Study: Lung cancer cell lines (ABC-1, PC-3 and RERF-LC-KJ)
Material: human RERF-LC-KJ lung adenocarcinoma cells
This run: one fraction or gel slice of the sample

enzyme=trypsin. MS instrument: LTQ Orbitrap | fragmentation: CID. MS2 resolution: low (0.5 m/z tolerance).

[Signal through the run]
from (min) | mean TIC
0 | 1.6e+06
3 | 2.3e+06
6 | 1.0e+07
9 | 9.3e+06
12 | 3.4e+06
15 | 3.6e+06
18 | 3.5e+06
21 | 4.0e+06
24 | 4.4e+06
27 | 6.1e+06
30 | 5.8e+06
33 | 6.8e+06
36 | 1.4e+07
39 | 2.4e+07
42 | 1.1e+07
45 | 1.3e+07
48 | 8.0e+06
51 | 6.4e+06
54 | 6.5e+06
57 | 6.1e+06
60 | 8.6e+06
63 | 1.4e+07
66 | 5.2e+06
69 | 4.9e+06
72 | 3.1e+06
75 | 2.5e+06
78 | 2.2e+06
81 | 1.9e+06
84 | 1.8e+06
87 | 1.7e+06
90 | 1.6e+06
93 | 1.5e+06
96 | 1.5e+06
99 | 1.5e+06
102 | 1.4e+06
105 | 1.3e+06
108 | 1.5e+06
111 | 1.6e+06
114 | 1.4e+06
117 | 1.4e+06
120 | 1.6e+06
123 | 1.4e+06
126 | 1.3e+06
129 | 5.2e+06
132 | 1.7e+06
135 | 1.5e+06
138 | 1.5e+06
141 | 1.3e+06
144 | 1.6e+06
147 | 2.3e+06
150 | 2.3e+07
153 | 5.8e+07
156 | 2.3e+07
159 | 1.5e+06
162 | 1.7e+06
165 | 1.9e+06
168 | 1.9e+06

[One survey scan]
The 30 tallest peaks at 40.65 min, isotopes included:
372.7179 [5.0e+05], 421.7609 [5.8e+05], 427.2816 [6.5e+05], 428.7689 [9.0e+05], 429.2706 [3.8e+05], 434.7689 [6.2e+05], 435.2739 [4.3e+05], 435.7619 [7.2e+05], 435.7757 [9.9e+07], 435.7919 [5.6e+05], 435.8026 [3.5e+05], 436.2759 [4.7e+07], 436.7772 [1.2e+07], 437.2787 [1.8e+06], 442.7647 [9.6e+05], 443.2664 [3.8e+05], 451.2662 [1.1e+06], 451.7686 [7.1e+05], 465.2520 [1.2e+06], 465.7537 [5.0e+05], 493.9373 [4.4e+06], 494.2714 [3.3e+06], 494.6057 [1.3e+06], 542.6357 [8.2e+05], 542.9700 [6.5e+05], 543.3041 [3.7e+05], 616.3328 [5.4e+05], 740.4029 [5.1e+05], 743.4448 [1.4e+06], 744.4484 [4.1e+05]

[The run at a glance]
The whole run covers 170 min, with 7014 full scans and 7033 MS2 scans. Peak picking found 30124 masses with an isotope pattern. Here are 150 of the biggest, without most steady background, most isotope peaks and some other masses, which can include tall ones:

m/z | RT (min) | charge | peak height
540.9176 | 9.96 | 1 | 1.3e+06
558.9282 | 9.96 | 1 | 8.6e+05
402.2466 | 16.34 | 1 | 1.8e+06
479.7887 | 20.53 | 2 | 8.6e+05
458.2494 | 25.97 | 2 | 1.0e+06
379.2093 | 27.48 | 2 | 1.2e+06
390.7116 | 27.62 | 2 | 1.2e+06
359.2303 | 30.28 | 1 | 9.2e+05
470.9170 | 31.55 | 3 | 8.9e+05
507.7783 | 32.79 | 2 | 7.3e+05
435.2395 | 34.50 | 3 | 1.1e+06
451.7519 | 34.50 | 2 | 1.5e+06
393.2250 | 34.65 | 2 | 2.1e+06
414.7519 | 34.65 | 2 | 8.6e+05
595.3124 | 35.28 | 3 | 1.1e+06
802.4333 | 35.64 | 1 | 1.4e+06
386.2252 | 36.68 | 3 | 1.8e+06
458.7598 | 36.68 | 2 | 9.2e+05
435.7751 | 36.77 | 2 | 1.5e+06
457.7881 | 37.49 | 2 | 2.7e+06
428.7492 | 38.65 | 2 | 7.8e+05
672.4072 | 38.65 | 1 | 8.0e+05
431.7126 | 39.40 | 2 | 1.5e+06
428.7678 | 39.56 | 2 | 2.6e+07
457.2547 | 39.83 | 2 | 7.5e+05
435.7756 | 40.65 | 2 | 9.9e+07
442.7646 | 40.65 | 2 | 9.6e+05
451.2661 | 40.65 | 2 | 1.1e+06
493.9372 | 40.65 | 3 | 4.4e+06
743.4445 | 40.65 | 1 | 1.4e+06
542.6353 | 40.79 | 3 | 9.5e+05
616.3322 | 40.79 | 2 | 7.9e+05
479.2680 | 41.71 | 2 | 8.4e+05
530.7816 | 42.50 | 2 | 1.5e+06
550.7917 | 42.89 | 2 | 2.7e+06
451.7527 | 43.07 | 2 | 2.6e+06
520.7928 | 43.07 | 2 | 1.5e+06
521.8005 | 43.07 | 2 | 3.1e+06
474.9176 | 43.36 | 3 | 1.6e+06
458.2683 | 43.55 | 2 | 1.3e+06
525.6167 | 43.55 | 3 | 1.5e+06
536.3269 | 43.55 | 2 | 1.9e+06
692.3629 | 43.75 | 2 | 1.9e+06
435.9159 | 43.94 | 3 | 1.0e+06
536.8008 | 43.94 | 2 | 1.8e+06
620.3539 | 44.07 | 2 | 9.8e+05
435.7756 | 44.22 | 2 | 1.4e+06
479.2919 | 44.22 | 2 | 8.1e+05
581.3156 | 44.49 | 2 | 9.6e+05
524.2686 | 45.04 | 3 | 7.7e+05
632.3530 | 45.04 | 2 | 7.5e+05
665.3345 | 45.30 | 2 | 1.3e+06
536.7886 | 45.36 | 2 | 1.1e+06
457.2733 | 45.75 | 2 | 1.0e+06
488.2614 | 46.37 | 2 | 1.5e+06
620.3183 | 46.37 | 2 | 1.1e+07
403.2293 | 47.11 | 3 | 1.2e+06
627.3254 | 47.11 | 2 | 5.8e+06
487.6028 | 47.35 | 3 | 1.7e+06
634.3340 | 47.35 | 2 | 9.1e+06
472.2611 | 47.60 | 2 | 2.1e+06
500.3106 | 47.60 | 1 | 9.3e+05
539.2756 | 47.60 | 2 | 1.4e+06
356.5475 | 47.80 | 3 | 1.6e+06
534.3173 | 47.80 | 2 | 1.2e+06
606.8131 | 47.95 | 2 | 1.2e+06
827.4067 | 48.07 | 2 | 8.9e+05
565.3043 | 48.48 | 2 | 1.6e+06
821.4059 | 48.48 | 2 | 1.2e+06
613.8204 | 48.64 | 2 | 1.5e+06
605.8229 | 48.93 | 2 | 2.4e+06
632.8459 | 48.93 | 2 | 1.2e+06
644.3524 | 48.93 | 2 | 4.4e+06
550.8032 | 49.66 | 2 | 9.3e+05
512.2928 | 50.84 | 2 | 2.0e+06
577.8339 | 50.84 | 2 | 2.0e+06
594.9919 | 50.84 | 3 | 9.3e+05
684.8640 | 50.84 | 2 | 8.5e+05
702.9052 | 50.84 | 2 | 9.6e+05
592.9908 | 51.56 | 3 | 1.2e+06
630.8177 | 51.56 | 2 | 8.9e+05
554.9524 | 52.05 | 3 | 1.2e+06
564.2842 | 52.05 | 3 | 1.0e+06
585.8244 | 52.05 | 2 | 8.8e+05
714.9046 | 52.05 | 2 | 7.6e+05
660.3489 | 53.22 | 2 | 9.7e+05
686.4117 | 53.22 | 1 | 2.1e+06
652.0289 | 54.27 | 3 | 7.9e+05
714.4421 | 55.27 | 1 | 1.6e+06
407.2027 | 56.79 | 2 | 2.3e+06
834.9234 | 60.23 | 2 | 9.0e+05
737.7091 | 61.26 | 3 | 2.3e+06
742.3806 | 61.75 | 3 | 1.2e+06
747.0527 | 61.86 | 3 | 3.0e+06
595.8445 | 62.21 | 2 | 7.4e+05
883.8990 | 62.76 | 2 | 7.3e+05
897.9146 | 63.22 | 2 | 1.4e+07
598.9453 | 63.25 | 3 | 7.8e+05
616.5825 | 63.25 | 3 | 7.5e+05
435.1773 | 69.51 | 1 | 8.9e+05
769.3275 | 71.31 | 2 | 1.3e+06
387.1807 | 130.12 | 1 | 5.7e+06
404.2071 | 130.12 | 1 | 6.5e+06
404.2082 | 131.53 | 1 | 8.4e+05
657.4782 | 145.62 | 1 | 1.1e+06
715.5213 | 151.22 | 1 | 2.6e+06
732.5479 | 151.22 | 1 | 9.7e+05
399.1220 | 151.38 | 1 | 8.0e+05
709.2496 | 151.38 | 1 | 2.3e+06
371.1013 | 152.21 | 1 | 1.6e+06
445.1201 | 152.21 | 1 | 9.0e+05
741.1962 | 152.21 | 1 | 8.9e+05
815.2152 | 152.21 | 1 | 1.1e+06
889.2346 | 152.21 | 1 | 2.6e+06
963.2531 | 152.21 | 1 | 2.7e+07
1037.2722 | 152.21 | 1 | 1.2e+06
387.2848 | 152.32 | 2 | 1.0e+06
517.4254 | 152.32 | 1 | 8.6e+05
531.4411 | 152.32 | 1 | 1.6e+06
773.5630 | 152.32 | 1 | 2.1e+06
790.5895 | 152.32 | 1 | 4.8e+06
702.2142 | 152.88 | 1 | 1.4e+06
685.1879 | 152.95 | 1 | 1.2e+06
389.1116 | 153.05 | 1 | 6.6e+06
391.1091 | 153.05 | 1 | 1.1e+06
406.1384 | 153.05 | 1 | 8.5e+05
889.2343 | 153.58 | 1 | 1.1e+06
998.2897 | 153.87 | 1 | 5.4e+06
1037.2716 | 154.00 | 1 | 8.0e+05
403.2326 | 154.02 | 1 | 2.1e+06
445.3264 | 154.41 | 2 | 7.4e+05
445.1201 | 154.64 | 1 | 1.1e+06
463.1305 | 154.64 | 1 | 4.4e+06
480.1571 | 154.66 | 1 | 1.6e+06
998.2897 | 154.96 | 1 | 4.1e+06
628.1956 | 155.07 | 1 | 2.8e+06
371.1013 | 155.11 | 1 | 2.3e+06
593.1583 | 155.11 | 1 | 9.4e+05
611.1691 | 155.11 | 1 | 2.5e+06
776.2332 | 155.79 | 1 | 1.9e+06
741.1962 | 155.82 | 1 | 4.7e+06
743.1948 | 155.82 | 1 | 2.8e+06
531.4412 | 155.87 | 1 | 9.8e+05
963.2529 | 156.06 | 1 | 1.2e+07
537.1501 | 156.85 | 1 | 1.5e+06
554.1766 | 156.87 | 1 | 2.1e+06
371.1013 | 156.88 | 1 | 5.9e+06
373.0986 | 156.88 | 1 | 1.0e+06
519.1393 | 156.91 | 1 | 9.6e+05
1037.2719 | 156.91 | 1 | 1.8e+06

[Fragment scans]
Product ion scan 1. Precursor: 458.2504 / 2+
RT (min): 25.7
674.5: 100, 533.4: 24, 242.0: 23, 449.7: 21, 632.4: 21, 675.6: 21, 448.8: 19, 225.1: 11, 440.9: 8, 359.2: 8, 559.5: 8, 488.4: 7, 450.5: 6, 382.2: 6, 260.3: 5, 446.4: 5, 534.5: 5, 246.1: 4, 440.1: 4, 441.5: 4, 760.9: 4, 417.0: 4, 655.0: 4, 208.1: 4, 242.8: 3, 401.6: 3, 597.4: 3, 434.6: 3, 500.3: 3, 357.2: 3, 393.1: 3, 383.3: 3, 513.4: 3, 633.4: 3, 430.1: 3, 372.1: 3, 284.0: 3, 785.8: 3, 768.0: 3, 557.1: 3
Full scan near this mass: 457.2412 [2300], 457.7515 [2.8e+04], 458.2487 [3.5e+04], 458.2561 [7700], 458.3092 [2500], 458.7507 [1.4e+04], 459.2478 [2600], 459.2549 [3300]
Call: LQDAEIAR - 0.99
Source protein: Protein S100-A6 (S100A6, P06703)
Marked peaks:
y6	674.5
b2	242.0
y6 13C	675.6
b2-NH3	225.1
y3	359.2
y5	559.5
y4	488.4
y2	246.1
b3	357.2

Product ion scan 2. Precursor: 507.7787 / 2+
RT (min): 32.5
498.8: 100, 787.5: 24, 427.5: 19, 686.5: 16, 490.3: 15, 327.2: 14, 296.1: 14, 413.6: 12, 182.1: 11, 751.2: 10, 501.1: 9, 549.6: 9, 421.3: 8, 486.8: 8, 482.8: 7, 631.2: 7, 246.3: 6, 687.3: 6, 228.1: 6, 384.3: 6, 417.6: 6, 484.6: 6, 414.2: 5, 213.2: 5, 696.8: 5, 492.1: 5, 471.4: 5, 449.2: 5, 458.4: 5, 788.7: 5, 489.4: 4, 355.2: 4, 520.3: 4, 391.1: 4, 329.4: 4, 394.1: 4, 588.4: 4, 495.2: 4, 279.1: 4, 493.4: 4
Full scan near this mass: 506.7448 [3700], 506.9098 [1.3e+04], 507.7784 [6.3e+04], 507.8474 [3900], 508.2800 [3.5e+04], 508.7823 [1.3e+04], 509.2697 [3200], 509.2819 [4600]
Call: VQTPEVDVK - 0.90
Source protein: Neuroblast differentiation-associated protein AHNAK (AHNAK, Q09666)
Marked peaks:
precursor-H2O++	498.8
y7	787.5
y6	686.5
b7-H2O	751.2
y2	246.3
y6 13C	687.3
y8++	458.4
b3	329.4

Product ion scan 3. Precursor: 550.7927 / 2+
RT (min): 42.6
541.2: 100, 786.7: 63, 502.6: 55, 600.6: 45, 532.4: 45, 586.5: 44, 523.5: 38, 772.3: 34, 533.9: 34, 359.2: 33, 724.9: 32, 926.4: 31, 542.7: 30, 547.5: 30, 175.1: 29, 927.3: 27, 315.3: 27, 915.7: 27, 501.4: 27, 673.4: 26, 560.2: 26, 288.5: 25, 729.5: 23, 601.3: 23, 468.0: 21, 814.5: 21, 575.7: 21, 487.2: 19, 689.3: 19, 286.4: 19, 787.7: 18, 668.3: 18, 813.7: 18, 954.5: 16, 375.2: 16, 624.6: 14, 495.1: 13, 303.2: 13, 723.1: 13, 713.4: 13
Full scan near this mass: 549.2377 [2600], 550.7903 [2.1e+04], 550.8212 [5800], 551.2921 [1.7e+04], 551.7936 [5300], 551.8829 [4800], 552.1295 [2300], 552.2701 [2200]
Call: GGAEGELQALR - 0.99
Source protein: Plectin (PLEC, Q15149)
Marked peaks:
y7	786.7
y5	600.6
y3	359.2
b10	926.4
y1	175.1
b4	315.3
y8	915.7
b6	501.4
y2	288.5
y6	729.5
y4	487.2
y7 13C	787.7
b9	813.7

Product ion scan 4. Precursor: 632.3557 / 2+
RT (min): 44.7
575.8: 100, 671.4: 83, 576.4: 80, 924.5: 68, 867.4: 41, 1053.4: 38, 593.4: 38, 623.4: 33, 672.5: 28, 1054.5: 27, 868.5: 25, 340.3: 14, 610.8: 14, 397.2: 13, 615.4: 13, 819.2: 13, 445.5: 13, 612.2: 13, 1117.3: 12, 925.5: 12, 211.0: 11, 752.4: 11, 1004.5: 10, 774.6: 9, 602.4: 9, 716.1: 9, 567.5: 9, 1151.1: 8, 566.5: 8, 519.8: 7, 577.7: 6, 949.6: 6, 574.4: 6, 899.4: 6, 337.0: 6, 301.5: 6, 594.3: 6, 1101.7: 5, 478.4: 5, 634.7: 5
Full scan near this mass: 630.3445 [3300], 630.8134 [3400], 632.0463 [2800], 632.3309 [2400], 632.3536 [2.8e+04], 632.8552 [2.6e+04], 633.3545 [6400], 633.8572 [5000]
Call: LPEGPVPEGAGLK - 0.99
Source protein: Protein AHNAK2 (AHNAK2, Q8IVF2)
Marked peaks:
y12++	575.8
y7	671.4
y10	924.5
y9	867.4
y11	1053.4
b6	593.4
precursor-H2O++	623.4
y7 13C	672.5
y11 13C	1054.5
y9 13C	868.5
b3	340.3
b4	397.2
b8	819.2
y5	445.5
b12	1117.3
y10 13C	925.5
b2	211.0
y8-H2O	752.4
b11	1004.5
y6	574.4
b6 13C	594.3

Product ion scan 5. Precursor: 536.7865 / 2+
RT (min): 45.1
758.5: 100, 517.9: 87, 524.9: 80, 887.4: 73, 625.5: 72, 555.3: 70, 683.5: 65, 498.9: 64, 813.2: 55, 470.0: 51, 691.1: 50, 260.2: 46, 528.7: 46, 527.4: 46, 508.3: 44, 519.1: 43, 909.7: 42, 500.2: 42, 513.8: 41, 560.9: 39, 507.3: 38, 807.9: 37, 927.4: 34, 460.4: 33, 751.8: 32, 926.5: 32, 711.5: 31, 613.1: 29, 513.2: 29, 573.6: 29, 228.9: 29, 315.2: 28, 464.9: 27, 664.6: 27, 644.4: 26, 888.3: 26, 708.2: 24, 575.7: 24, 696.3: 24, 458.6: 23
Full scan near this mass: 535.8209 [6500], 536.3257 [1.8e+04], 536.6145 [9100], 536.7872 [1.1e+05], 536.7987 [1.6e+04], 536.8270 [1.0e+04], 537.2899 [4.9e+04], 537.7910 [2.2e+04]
Call: NAENAIEALK - 0.99
Source protein: Sarcoplasmic/endoplasmic reticulum calcium ATPase 2 (ATP2A2, P16615) (or a close relative)
Marked peaks:
y7	758.5
y8	887.4
b8	813.2
y2	260.2
b5	500.2
y4	460.4
b9	926.5
b6	613.1
y5	573.6
b3	315.2
y6	644.4
y8 13C	888.3

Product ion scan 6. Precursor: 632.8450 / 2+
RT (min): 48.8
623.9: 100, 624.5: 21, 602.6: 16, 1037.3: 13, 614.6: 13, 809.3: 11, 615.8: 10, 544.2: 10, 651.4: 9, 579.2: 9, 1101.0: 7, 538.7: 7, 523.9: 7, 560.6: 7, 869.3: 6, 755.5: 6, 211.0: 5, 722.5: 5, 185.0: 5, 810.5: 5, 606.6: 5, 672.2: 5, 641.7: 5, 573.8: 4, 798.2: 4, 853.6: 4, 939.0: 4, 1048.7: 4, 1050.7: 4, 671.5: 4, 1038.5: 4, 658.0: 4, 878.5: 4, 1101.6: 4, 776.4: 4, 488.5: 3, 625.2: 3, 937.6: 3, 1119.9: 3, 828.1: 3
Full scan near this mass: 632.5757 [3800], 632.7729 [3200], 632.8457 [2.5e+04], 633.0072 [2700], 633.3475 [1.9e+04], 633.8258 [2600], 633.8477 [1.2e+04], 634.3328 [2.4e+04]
Call: QVVESAYEVIK - 0.99
Source protein: L-lactate dehydrogenase A chain (LDHA, P00338)
Marked peaks:
precursor-H2O++	623.9
y9	1037.3
b6	614.6
y7	809.3
y5	651.4
b2-NH3	211.0
y6	722.5
y7 13C	810.5
a8	878.5
b10-NH3	1101.6
y4	488.5

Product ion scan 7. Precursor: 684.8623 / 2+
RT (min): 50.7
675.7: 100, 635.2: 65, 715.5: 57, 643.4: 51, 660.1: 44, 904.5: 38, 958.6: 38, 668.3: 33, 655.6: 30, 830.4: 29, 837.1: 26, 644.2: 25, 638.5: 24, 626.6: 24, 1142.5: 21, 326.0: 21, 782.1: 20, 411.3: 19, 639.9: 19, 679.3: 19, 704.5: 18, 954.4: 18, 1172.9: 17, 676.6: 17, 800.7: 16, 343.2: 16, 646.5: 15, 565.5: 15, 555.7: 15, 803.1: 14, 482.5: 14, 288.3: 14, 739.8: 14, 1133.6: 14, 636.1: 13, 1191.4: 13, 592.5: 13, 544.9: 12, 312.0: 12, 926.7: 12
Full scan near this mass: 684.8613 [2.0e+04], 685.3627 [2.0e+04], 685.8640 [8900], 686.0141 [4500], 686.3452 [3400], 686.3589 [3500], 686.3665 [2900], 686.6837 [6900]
Call: VPDVQDGELQLR - 0.99
Source protein: Isoform 3 of Plectin (PLEC, Q15149-3)
Marked peaks:
precursor-H2O++	675.7
y11++	635.2
y6	715.5
y8	958.6
y7	830.4
b4	411.3
y2	288.3

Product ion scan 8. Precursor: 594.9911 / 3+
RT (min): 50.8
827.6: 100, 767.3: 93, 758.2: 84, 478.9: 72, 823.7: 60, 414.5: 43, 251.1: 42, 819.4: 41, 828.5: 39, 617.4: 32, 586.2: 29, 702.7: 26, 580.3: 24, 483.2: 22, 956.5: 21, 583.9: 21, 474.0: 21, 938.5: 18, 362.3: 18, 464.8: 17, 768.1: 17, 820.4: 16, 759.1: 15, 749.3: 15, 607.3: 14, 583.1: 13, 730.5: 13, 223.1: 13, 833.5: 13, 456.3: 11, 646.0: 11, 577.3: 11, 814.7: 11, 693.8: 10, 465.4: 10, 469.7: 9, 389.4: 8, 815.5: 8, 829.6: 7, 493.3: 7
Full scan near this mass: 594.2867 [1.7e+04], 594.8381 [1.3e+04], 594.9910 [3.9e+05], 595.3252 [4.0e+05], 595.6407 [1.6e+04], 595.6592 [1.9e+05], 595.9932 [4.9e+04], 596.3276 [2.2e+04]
Call: HLEINPDHPIVETLR - 0.99
Source protein: Heat shock protein HSP 90-beta (HSP90AB1, P08238)
Marked peaks:
y7	827.6
y13++	767.3
b8++	478.9
y14++	823.7
y7++	414.5
b2	251.1
b7	819.4
y7 13C	828.5
y5	617.4
y12++	702.7
y8++	483.2
b8	956.5
b10++	583.9
b8-H2O	938.5
b3-H2O	362.3
b7 13C	820.4
b5	607.3
y6	730.5
a2	223.1
y11++	646.0
b8-H2O++	469.7
b4	493.3

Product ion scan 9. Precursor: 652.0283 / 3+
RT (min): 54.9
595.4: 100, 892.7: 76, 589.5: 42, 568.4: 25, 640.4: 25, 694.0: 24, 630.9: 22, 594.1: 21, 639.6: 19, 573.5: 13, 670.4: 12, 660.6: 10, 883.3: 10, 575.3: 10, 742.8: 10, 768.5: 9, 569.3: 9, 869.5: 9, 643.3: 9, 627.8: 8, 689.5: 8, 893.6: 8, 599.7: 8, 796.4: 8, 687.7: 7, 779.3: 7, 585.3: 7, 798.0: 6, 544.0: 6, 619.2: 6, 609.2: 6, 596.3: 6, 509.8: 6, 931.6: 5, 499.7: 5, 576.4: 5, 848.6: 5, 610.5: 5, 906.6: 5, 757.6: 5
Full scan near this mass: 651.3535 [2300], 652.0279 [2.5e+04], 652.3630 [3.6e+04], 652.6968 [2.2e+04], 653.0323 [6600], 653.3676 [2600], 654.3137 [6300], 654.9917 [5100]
Call: VAPEEHPVLLTEAPLNPK - 0.85
Source protein: Actin, cytoplasmic 2 (ACTG1, P63261) (or a close relative)
Marked peaks:
y16+++	595.4
y16++	892.7
y5	568.4
b13++	694.0
b11++	594.1
y6	639.6
b14++	742.8
y7	768.5
y5 13C	569.3
y8	869.5

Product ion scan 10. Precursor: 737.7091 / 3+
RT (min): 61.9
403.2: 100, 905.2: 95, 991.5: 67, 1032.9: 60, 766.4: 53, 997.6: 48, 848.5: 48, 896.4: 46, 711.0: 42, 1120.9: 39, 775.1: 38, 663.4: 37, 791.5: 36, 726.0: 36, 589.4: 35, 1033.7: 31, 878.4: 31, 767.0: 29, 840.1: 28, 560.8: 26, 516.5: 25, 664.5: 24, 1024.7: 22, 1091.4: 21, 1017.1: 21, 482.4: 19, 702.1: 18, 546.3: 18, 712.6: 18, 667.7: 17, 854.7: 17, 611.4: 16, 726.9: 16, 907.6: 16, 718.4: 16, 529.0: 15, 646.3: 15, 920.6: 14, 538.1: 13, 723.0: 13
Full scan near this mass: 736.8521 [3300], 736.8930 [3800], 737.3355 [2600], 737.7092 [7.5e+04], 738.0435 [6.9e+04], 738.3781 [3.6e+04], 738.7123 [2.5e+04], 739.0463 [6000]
Call: LGEHNIDVLEGNEQFINAAK - 0.99
Source protein: Trypsin (P00761, Sus scrofa), a common contaminant
Marked peaks:
y4	403.2
b16++	905.2
b9	991.5
b19++	1032.9
b18++	997.6
b15++	848.5
b13++	711.0
b14++	775.1
y6	663.4
y7	791.5
b11++	589.4
b8	878.4
b10++	560.8
y5	516.5
b13-H2O++	702.1
y10++	546.3
y12++	667.7
y8	920.6

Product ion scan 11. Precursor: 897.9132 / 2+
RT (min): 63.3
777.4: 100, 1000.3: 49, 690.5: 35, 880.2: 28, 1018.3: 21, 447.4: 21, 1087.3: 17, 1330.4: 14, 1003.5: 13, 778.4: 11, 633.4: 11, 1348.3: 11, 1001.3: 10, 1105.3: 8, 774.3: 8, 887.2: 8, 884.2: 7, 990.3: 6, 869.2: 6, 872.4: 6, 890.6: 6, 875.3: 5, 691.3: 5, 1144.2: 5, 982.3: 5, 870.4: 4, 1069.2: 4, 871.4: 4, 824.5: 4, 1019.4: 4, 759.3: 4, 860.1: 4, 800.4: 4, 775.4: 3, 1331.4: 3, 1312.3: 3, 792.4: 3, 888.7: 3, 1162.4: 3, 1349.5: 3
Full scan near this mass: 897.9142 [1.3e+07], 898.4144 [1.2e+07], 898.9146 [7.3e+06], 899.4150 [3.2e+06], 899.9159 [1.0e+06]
Call: TGTTGQSGAESGTTEPSAR - 0.50 / ETSM[Oxidation]TEPSEPGSKAEAK - 0.05
Another sequence also explains some of the peaks.
Source protein: Mucin-19 (MUC19, Q7Z5P9), if the peptide is right
Marked peaks for the first candidate:
b8	690.5
b7	633.4
y11	1105.3
b10-H2O	872.4
b10	890.6
b8 13C	691.3
y8-H2O	800.4

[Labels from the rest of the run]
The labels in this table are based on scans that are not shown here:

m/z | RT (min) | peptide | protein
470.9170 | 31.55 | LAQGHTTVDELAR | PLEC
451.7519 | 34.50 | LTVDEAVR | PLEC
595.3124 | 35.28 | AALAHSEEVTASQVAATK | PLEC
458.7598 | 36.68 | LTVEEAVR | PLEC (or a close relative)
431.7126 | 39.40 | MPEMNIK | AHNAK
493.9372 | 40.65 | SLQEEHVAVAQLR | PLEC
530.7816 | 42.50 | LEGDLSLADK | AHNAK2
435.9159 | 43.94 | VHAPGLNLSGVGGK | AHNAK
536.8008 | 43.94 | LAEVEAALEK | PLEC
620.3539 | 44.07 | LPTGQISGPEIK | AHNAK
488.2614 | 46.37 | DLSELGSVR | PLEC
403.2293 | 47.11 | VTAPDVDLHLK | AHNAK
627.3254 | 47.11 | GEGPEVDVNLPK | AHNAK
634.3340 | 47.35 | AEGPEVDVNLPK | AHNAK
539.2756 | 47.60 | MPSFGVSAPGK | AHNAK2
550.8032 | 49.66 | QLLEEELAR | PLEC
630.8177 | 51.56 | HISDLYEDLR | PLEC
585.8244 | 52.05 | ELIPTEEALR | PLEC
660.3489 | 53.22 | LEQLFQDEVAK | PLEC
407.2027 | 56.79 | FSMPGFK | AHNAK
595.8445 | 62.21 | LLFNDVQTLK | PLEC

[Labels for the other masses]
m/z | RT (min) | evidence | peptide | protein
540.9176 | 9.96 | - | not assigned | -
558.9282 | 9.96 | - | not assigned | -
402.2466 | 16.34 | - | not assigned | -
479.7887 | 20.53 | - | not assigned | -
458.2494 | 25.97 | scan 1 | LQDAEIAR | S100A6
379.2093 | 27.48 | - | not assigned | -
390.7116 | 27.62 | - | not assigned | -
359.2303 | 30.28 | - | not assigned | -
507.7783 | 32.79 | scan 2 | VQTPEVDVK | AHNAK
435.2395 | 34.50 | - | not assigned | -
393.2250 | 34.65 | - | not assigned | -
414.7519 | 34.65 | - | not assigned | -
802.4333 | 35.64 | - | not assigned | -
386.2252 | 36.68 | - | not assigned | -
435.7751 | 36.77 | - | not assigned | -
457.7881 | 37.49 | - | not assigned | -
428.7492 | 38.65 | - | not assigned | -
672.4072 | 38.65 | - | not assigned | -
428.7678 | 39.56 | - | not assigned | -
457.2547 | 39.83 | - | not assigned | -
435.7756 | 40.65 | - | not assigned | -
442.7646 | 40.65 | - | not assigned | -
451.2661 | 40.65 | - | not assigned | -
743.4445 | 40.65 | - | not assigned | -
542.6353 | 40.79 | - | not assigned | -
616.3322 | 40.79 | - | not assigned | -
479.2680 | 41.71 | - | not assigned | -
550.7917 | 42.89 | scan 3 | GGAEGELQALR | PLEC
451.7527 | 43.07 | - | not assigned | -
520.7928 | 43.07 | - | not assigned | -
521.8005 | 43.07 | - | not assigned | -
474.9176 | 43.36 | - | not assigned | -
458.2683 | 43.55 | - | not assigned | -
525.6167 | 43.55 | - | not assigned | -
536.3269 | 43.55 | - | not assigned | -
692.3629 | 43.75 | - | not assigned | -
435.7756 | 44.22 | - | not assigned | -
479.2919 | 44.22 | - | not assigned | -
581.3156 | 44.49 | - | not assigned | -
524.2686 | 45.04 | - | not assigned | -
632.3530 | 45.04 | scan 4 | LPEGPVPEGAGLK | AHNAK2
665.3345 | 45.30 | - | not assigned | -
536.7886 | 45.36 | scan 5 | NAENAIEALK | ATP2A2 (or a close relative)
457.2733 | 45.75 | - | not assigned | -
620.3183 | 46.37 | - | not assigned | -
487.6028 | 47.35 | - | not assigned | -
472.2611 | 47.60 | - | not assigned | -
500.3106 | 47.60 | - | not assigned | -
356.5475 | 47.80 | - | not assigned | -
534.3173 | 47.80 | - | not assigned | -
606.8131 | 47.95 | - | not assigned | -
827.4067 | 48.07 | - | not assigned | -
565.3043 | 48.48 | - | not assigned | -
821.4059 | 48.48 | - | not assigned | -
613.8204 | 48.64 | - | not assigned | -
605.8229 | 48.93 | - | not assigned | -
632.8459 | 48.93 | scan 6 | QVVESAYEVIK | LDHA
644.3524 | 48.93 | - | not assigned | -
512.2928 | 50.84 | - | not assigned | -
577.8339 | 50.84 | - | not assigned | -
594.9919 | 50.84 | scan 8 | HLEINPDHPIVETLR | HSP90AB1
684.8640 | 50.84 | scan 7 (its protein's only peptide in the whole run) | VPDVQDGELQLR | PLEC (rests on one peptide)
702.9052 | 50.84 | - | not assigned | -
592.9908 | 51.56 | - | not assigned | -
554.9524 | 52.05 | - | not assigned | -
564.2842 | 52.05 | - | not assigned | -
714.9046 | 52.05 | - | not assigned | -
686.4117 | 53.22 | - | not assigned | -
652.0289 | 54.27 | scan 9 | VAPEEHPVLLTEAPLNPK | ACTG1 (or a close relative)
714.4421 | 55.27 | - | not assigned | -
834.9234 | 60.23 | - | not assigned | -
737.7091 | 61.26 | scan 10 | LGEHNIDVLEGNEQFINAAK | Trypsin (P00761) of Sus scrofa, a contaminant
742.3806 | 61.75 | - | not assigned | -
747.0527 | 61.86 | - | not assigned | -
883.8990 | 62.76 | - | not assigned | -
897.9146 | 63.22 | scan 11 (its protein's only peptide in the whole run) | TGTTGQSGAESGTTEPSAR (uncertain) | MUC19, if the peptide is right (rests on one peptide)
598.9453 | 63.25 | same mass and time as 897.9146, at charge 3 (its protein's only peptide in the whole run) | TGTTGQSGAESGTTEPSAR (uncertain) | MUC19, if the peptide is right (rests on one peptide)
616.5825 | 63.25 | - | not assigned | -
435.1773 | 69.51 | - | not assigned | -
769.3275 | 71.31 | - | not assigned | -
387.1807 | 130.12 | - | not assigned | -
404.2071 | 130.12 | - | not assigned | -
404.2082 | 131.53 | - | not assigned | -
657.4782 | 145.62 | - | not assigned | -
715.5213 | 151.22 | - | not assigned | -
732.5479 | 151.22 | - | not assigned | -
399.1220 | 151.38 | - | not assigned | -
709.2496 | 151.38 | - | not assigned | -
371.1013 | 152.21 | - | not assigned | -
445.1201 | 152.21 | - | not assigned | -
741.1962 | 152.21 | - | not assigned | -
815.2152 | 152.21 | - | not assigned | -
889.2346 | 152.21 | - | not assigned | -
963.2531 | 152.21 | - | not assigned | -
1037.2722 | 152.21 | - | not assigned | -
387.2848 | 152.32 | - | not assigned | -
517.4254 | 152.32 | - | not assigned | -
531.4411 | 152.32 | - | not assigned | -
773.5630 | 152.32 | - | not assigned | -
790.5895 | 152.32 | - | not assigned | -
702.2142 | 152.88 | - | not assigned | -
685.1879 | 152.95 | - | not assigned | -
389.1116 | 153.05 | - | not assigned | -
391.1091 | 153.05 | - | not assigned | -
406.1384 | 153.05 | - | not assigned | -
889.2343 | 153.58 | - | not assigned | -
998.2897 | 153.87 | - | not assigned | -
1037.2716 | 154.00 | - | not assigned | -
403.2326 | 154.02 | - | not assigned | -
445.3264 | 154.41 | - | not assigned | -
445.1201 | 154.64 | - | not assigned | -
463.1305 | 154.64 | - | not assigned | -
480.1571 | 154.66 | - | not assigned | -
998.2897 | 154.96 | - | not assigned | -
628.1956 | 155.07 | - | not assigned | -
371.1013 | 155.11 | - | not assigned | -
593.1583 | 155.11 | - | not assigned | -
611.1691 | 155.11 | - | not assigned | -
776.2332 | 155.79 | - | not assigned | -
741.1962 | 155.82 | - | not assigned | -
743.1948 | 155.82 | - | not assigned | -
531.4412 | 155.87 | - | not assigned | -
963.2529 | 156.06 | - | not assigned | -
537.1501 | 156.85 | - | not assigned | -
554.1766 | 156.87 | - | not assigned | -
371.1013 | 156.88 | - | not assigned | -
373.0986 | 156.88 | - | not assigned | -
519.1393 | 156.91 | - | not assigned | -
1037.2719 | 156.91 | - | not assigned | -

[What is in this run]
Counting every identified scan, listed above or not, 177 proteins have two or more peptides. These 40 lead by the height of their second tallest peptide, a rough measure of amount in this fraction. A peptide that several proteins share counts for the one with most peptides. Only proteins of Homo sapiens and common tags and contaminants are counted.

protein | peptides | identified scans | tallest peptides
Neuroblast differentiation-associated protein AHNAK (AHNAK, Q09666) | 148 | 199 | 9.1e+06 7.0e+06 5.8e+06
Elongation factor 1-alpha 1 (EEF1A1, P68104) (or a close relative) | 12 | 23 | 7.6e+06 6.3e+06 5.7e+05
Plectin (PLEC, Q15149) | 195 | 265 | 4.4e+06 2.7e+06 2.1e+06
Trypsin (P00761, Sus scrofa), a common contaminant | 8 | 33 | 6.4e+07 2.3e+06 1.3e+06
Protein AHNAK2 (AHNAK2, Q8IVF2) | 75 | 88 | 1.5e+06 1.4e+06 7.5e+05
Protein S100-A6 (S100A6, P06703) | 2 | 3 | 1.0e+06 6.7e+05
Cytoplasmic dynein 1 heavy chain 1 (DYNC1H1, Q14204) | 86 | 93 | 8.2e+05 5.6e+05 4.2e+05
Sodium/potassium-transporting ATPase subunit alpha-1 (ATP1A1, P05023) | 17 | 20 | 5.7e+05 5.4e+05 3.7e+05
Actin, cytoplasmic 2 (ACTG1, P63261) (or a close relative) | 11 | 18 | 7.9e+05 4.0e+05 3.3e+05
Fatty acid synthase (FASN, P49327) | 41 | 46 | 7.8e+05 3.4e+05 3.4e+05
Sarcoplasmic/endoplasmic reticulum calcium ATPase 2 (ATP2A2, P16615) | 15 | 15 | 1.1e+06 3.4e+05 1.7e+05
L-lactate dehydrogenase A chain (LDHA, P00338) | 7 | 9 | 1.2e+06 3.3e+05 2.2e+05
Serine/arginine repetitive matrix protein 2 (SRRM2, Q9UQ35) | 24 | 26 | 5.6e+05 3.2e+05 2.9e+05
Reticulon-4 (RTN4, Q9NQC3) | 5 | 5 | 5.7e+05 3.1e+05 6.1e+04
Heat shock protein HSP 90-alpha (HSP90AA1, P07900) | 19 | 20 | 3.4e+05 2.7e+05 2.2e+05
Clathrin heavy chain 1 (CLTC, Q00610) | 18 | 18 | 3.4e+05 2.3e+05 1.0e+05
Adenosylhomocysteinase (AHCY, P23526) | 5 | 5 | 2.9e+05 2.2e+05 1.9e+05
Keratin, type II cytoskeletal 7 (KRT7, P08729) | 13 | 15 | 3.3e+05 2.1e+05 1.4e+05
Solute carrier family 25 member 3 (SLC25A3, Q00325) | 5 | 5 | 2.1e+05 2.1e+05 8.0e+04
Epiplakin (EPPK1, P58107) | 16 | 17 | 2.1e+05 2.0e+05 7.2e+04
Ribosome-binding protein 1 (RRBP1, Q9P2E9) | 26 | 26 | 1.9e+05 1.8e+05 1.2e+05
Amino acid transporter heavy chain SLC3A2 (SLC3A2, P08195) | 13 | 13 | 2.7e+05 1.7e+05 1.6e+05
DNA-dependent protein kinase catalytic subunit (PRKDC, P78527) | 33 | 35 | 2.1e+05 1.6e+05 6.1e+04
Pyruvate kinase PKM (PKM, P14618) | 16 | 17 | 3.0e+05 1.5e+05 1.3e+05
Myosin-9 (MYH9, P35579) | 14 | 17 | 1.6e+05 1.3e+05 1.1e+05
Protein SON (SON, P18583) | 12 | 12 | 1.7e+05 1.3e+05 9.4e+04
Elongation factor 2 (EEF2, P13639) | 9 | 9 | 1.9e+05 1.3e+05 1.3e+05
Mucin-5B (MUC5B, Q9HC84) | 28 | 30 | 1.3e+05 1.2e+05 1.2e+05
Endoplasmic reticulum chaperone BiP (HSPA5, P11021) | 12 | 13 | 1.8e+05 1.2e+05 5.8e+04
Signal peptide peptidase (HM13, Q8TCT9) | 6 | 7 | 1.6e+05 1.2e+05 7.9e+04
Transketolase (TKT, P29401) | 6 | 6 | 2.4e+05 1.2e+05 7.9e+04
Heat shock cognate 71 kDa protein (HSPA8, P11142) | 13 | 14 | 2.1e+05 1.1e+05 1.0e+05
Heat shock protein HSP 90-beta (HSP90AB1, P08238) | 8 | 8 | 9.3e+05 1.1e+05 1.0e+05
ADP/ATP translocase 2 (SLC25A5, P05141) | 5 | 6 | 2.0e+05 9.8e+04 4.0e+04
Myoferlin (MYOF, Q9NZM1) | 16 | 16 | 1.4e+05 9.4e+04 6.1e+04
Annexin A2 (ANXA2, P07355) | 9 | 9 | 9.3e+04 9.2e+04 8.8e+04
Neutral amino acid transporter B(0) (SLC1A5, Q15758) | 3 | 3 | 4.7e+05 8.3e+04 3.3e+04
Stalled ribosome sensor GCN1 (GCN1, Q92616) | 19 | 19 | 1.1e+05 8.2e+04 6.9e+04
Dolichyl-diphosphooligosaccharide--protein glycosyltransferase subunit 2 (RPN2, P04844) | 5 | 5 | 9.8e+04 8.0e+04 7.4e+04
Dolichyl-diphosphooligosaccharide--protein glycosyltransferase subunit 1 (RPN1, P04843) | 10 | 10 | 1.7e+05 7.8e+04 6.5e+04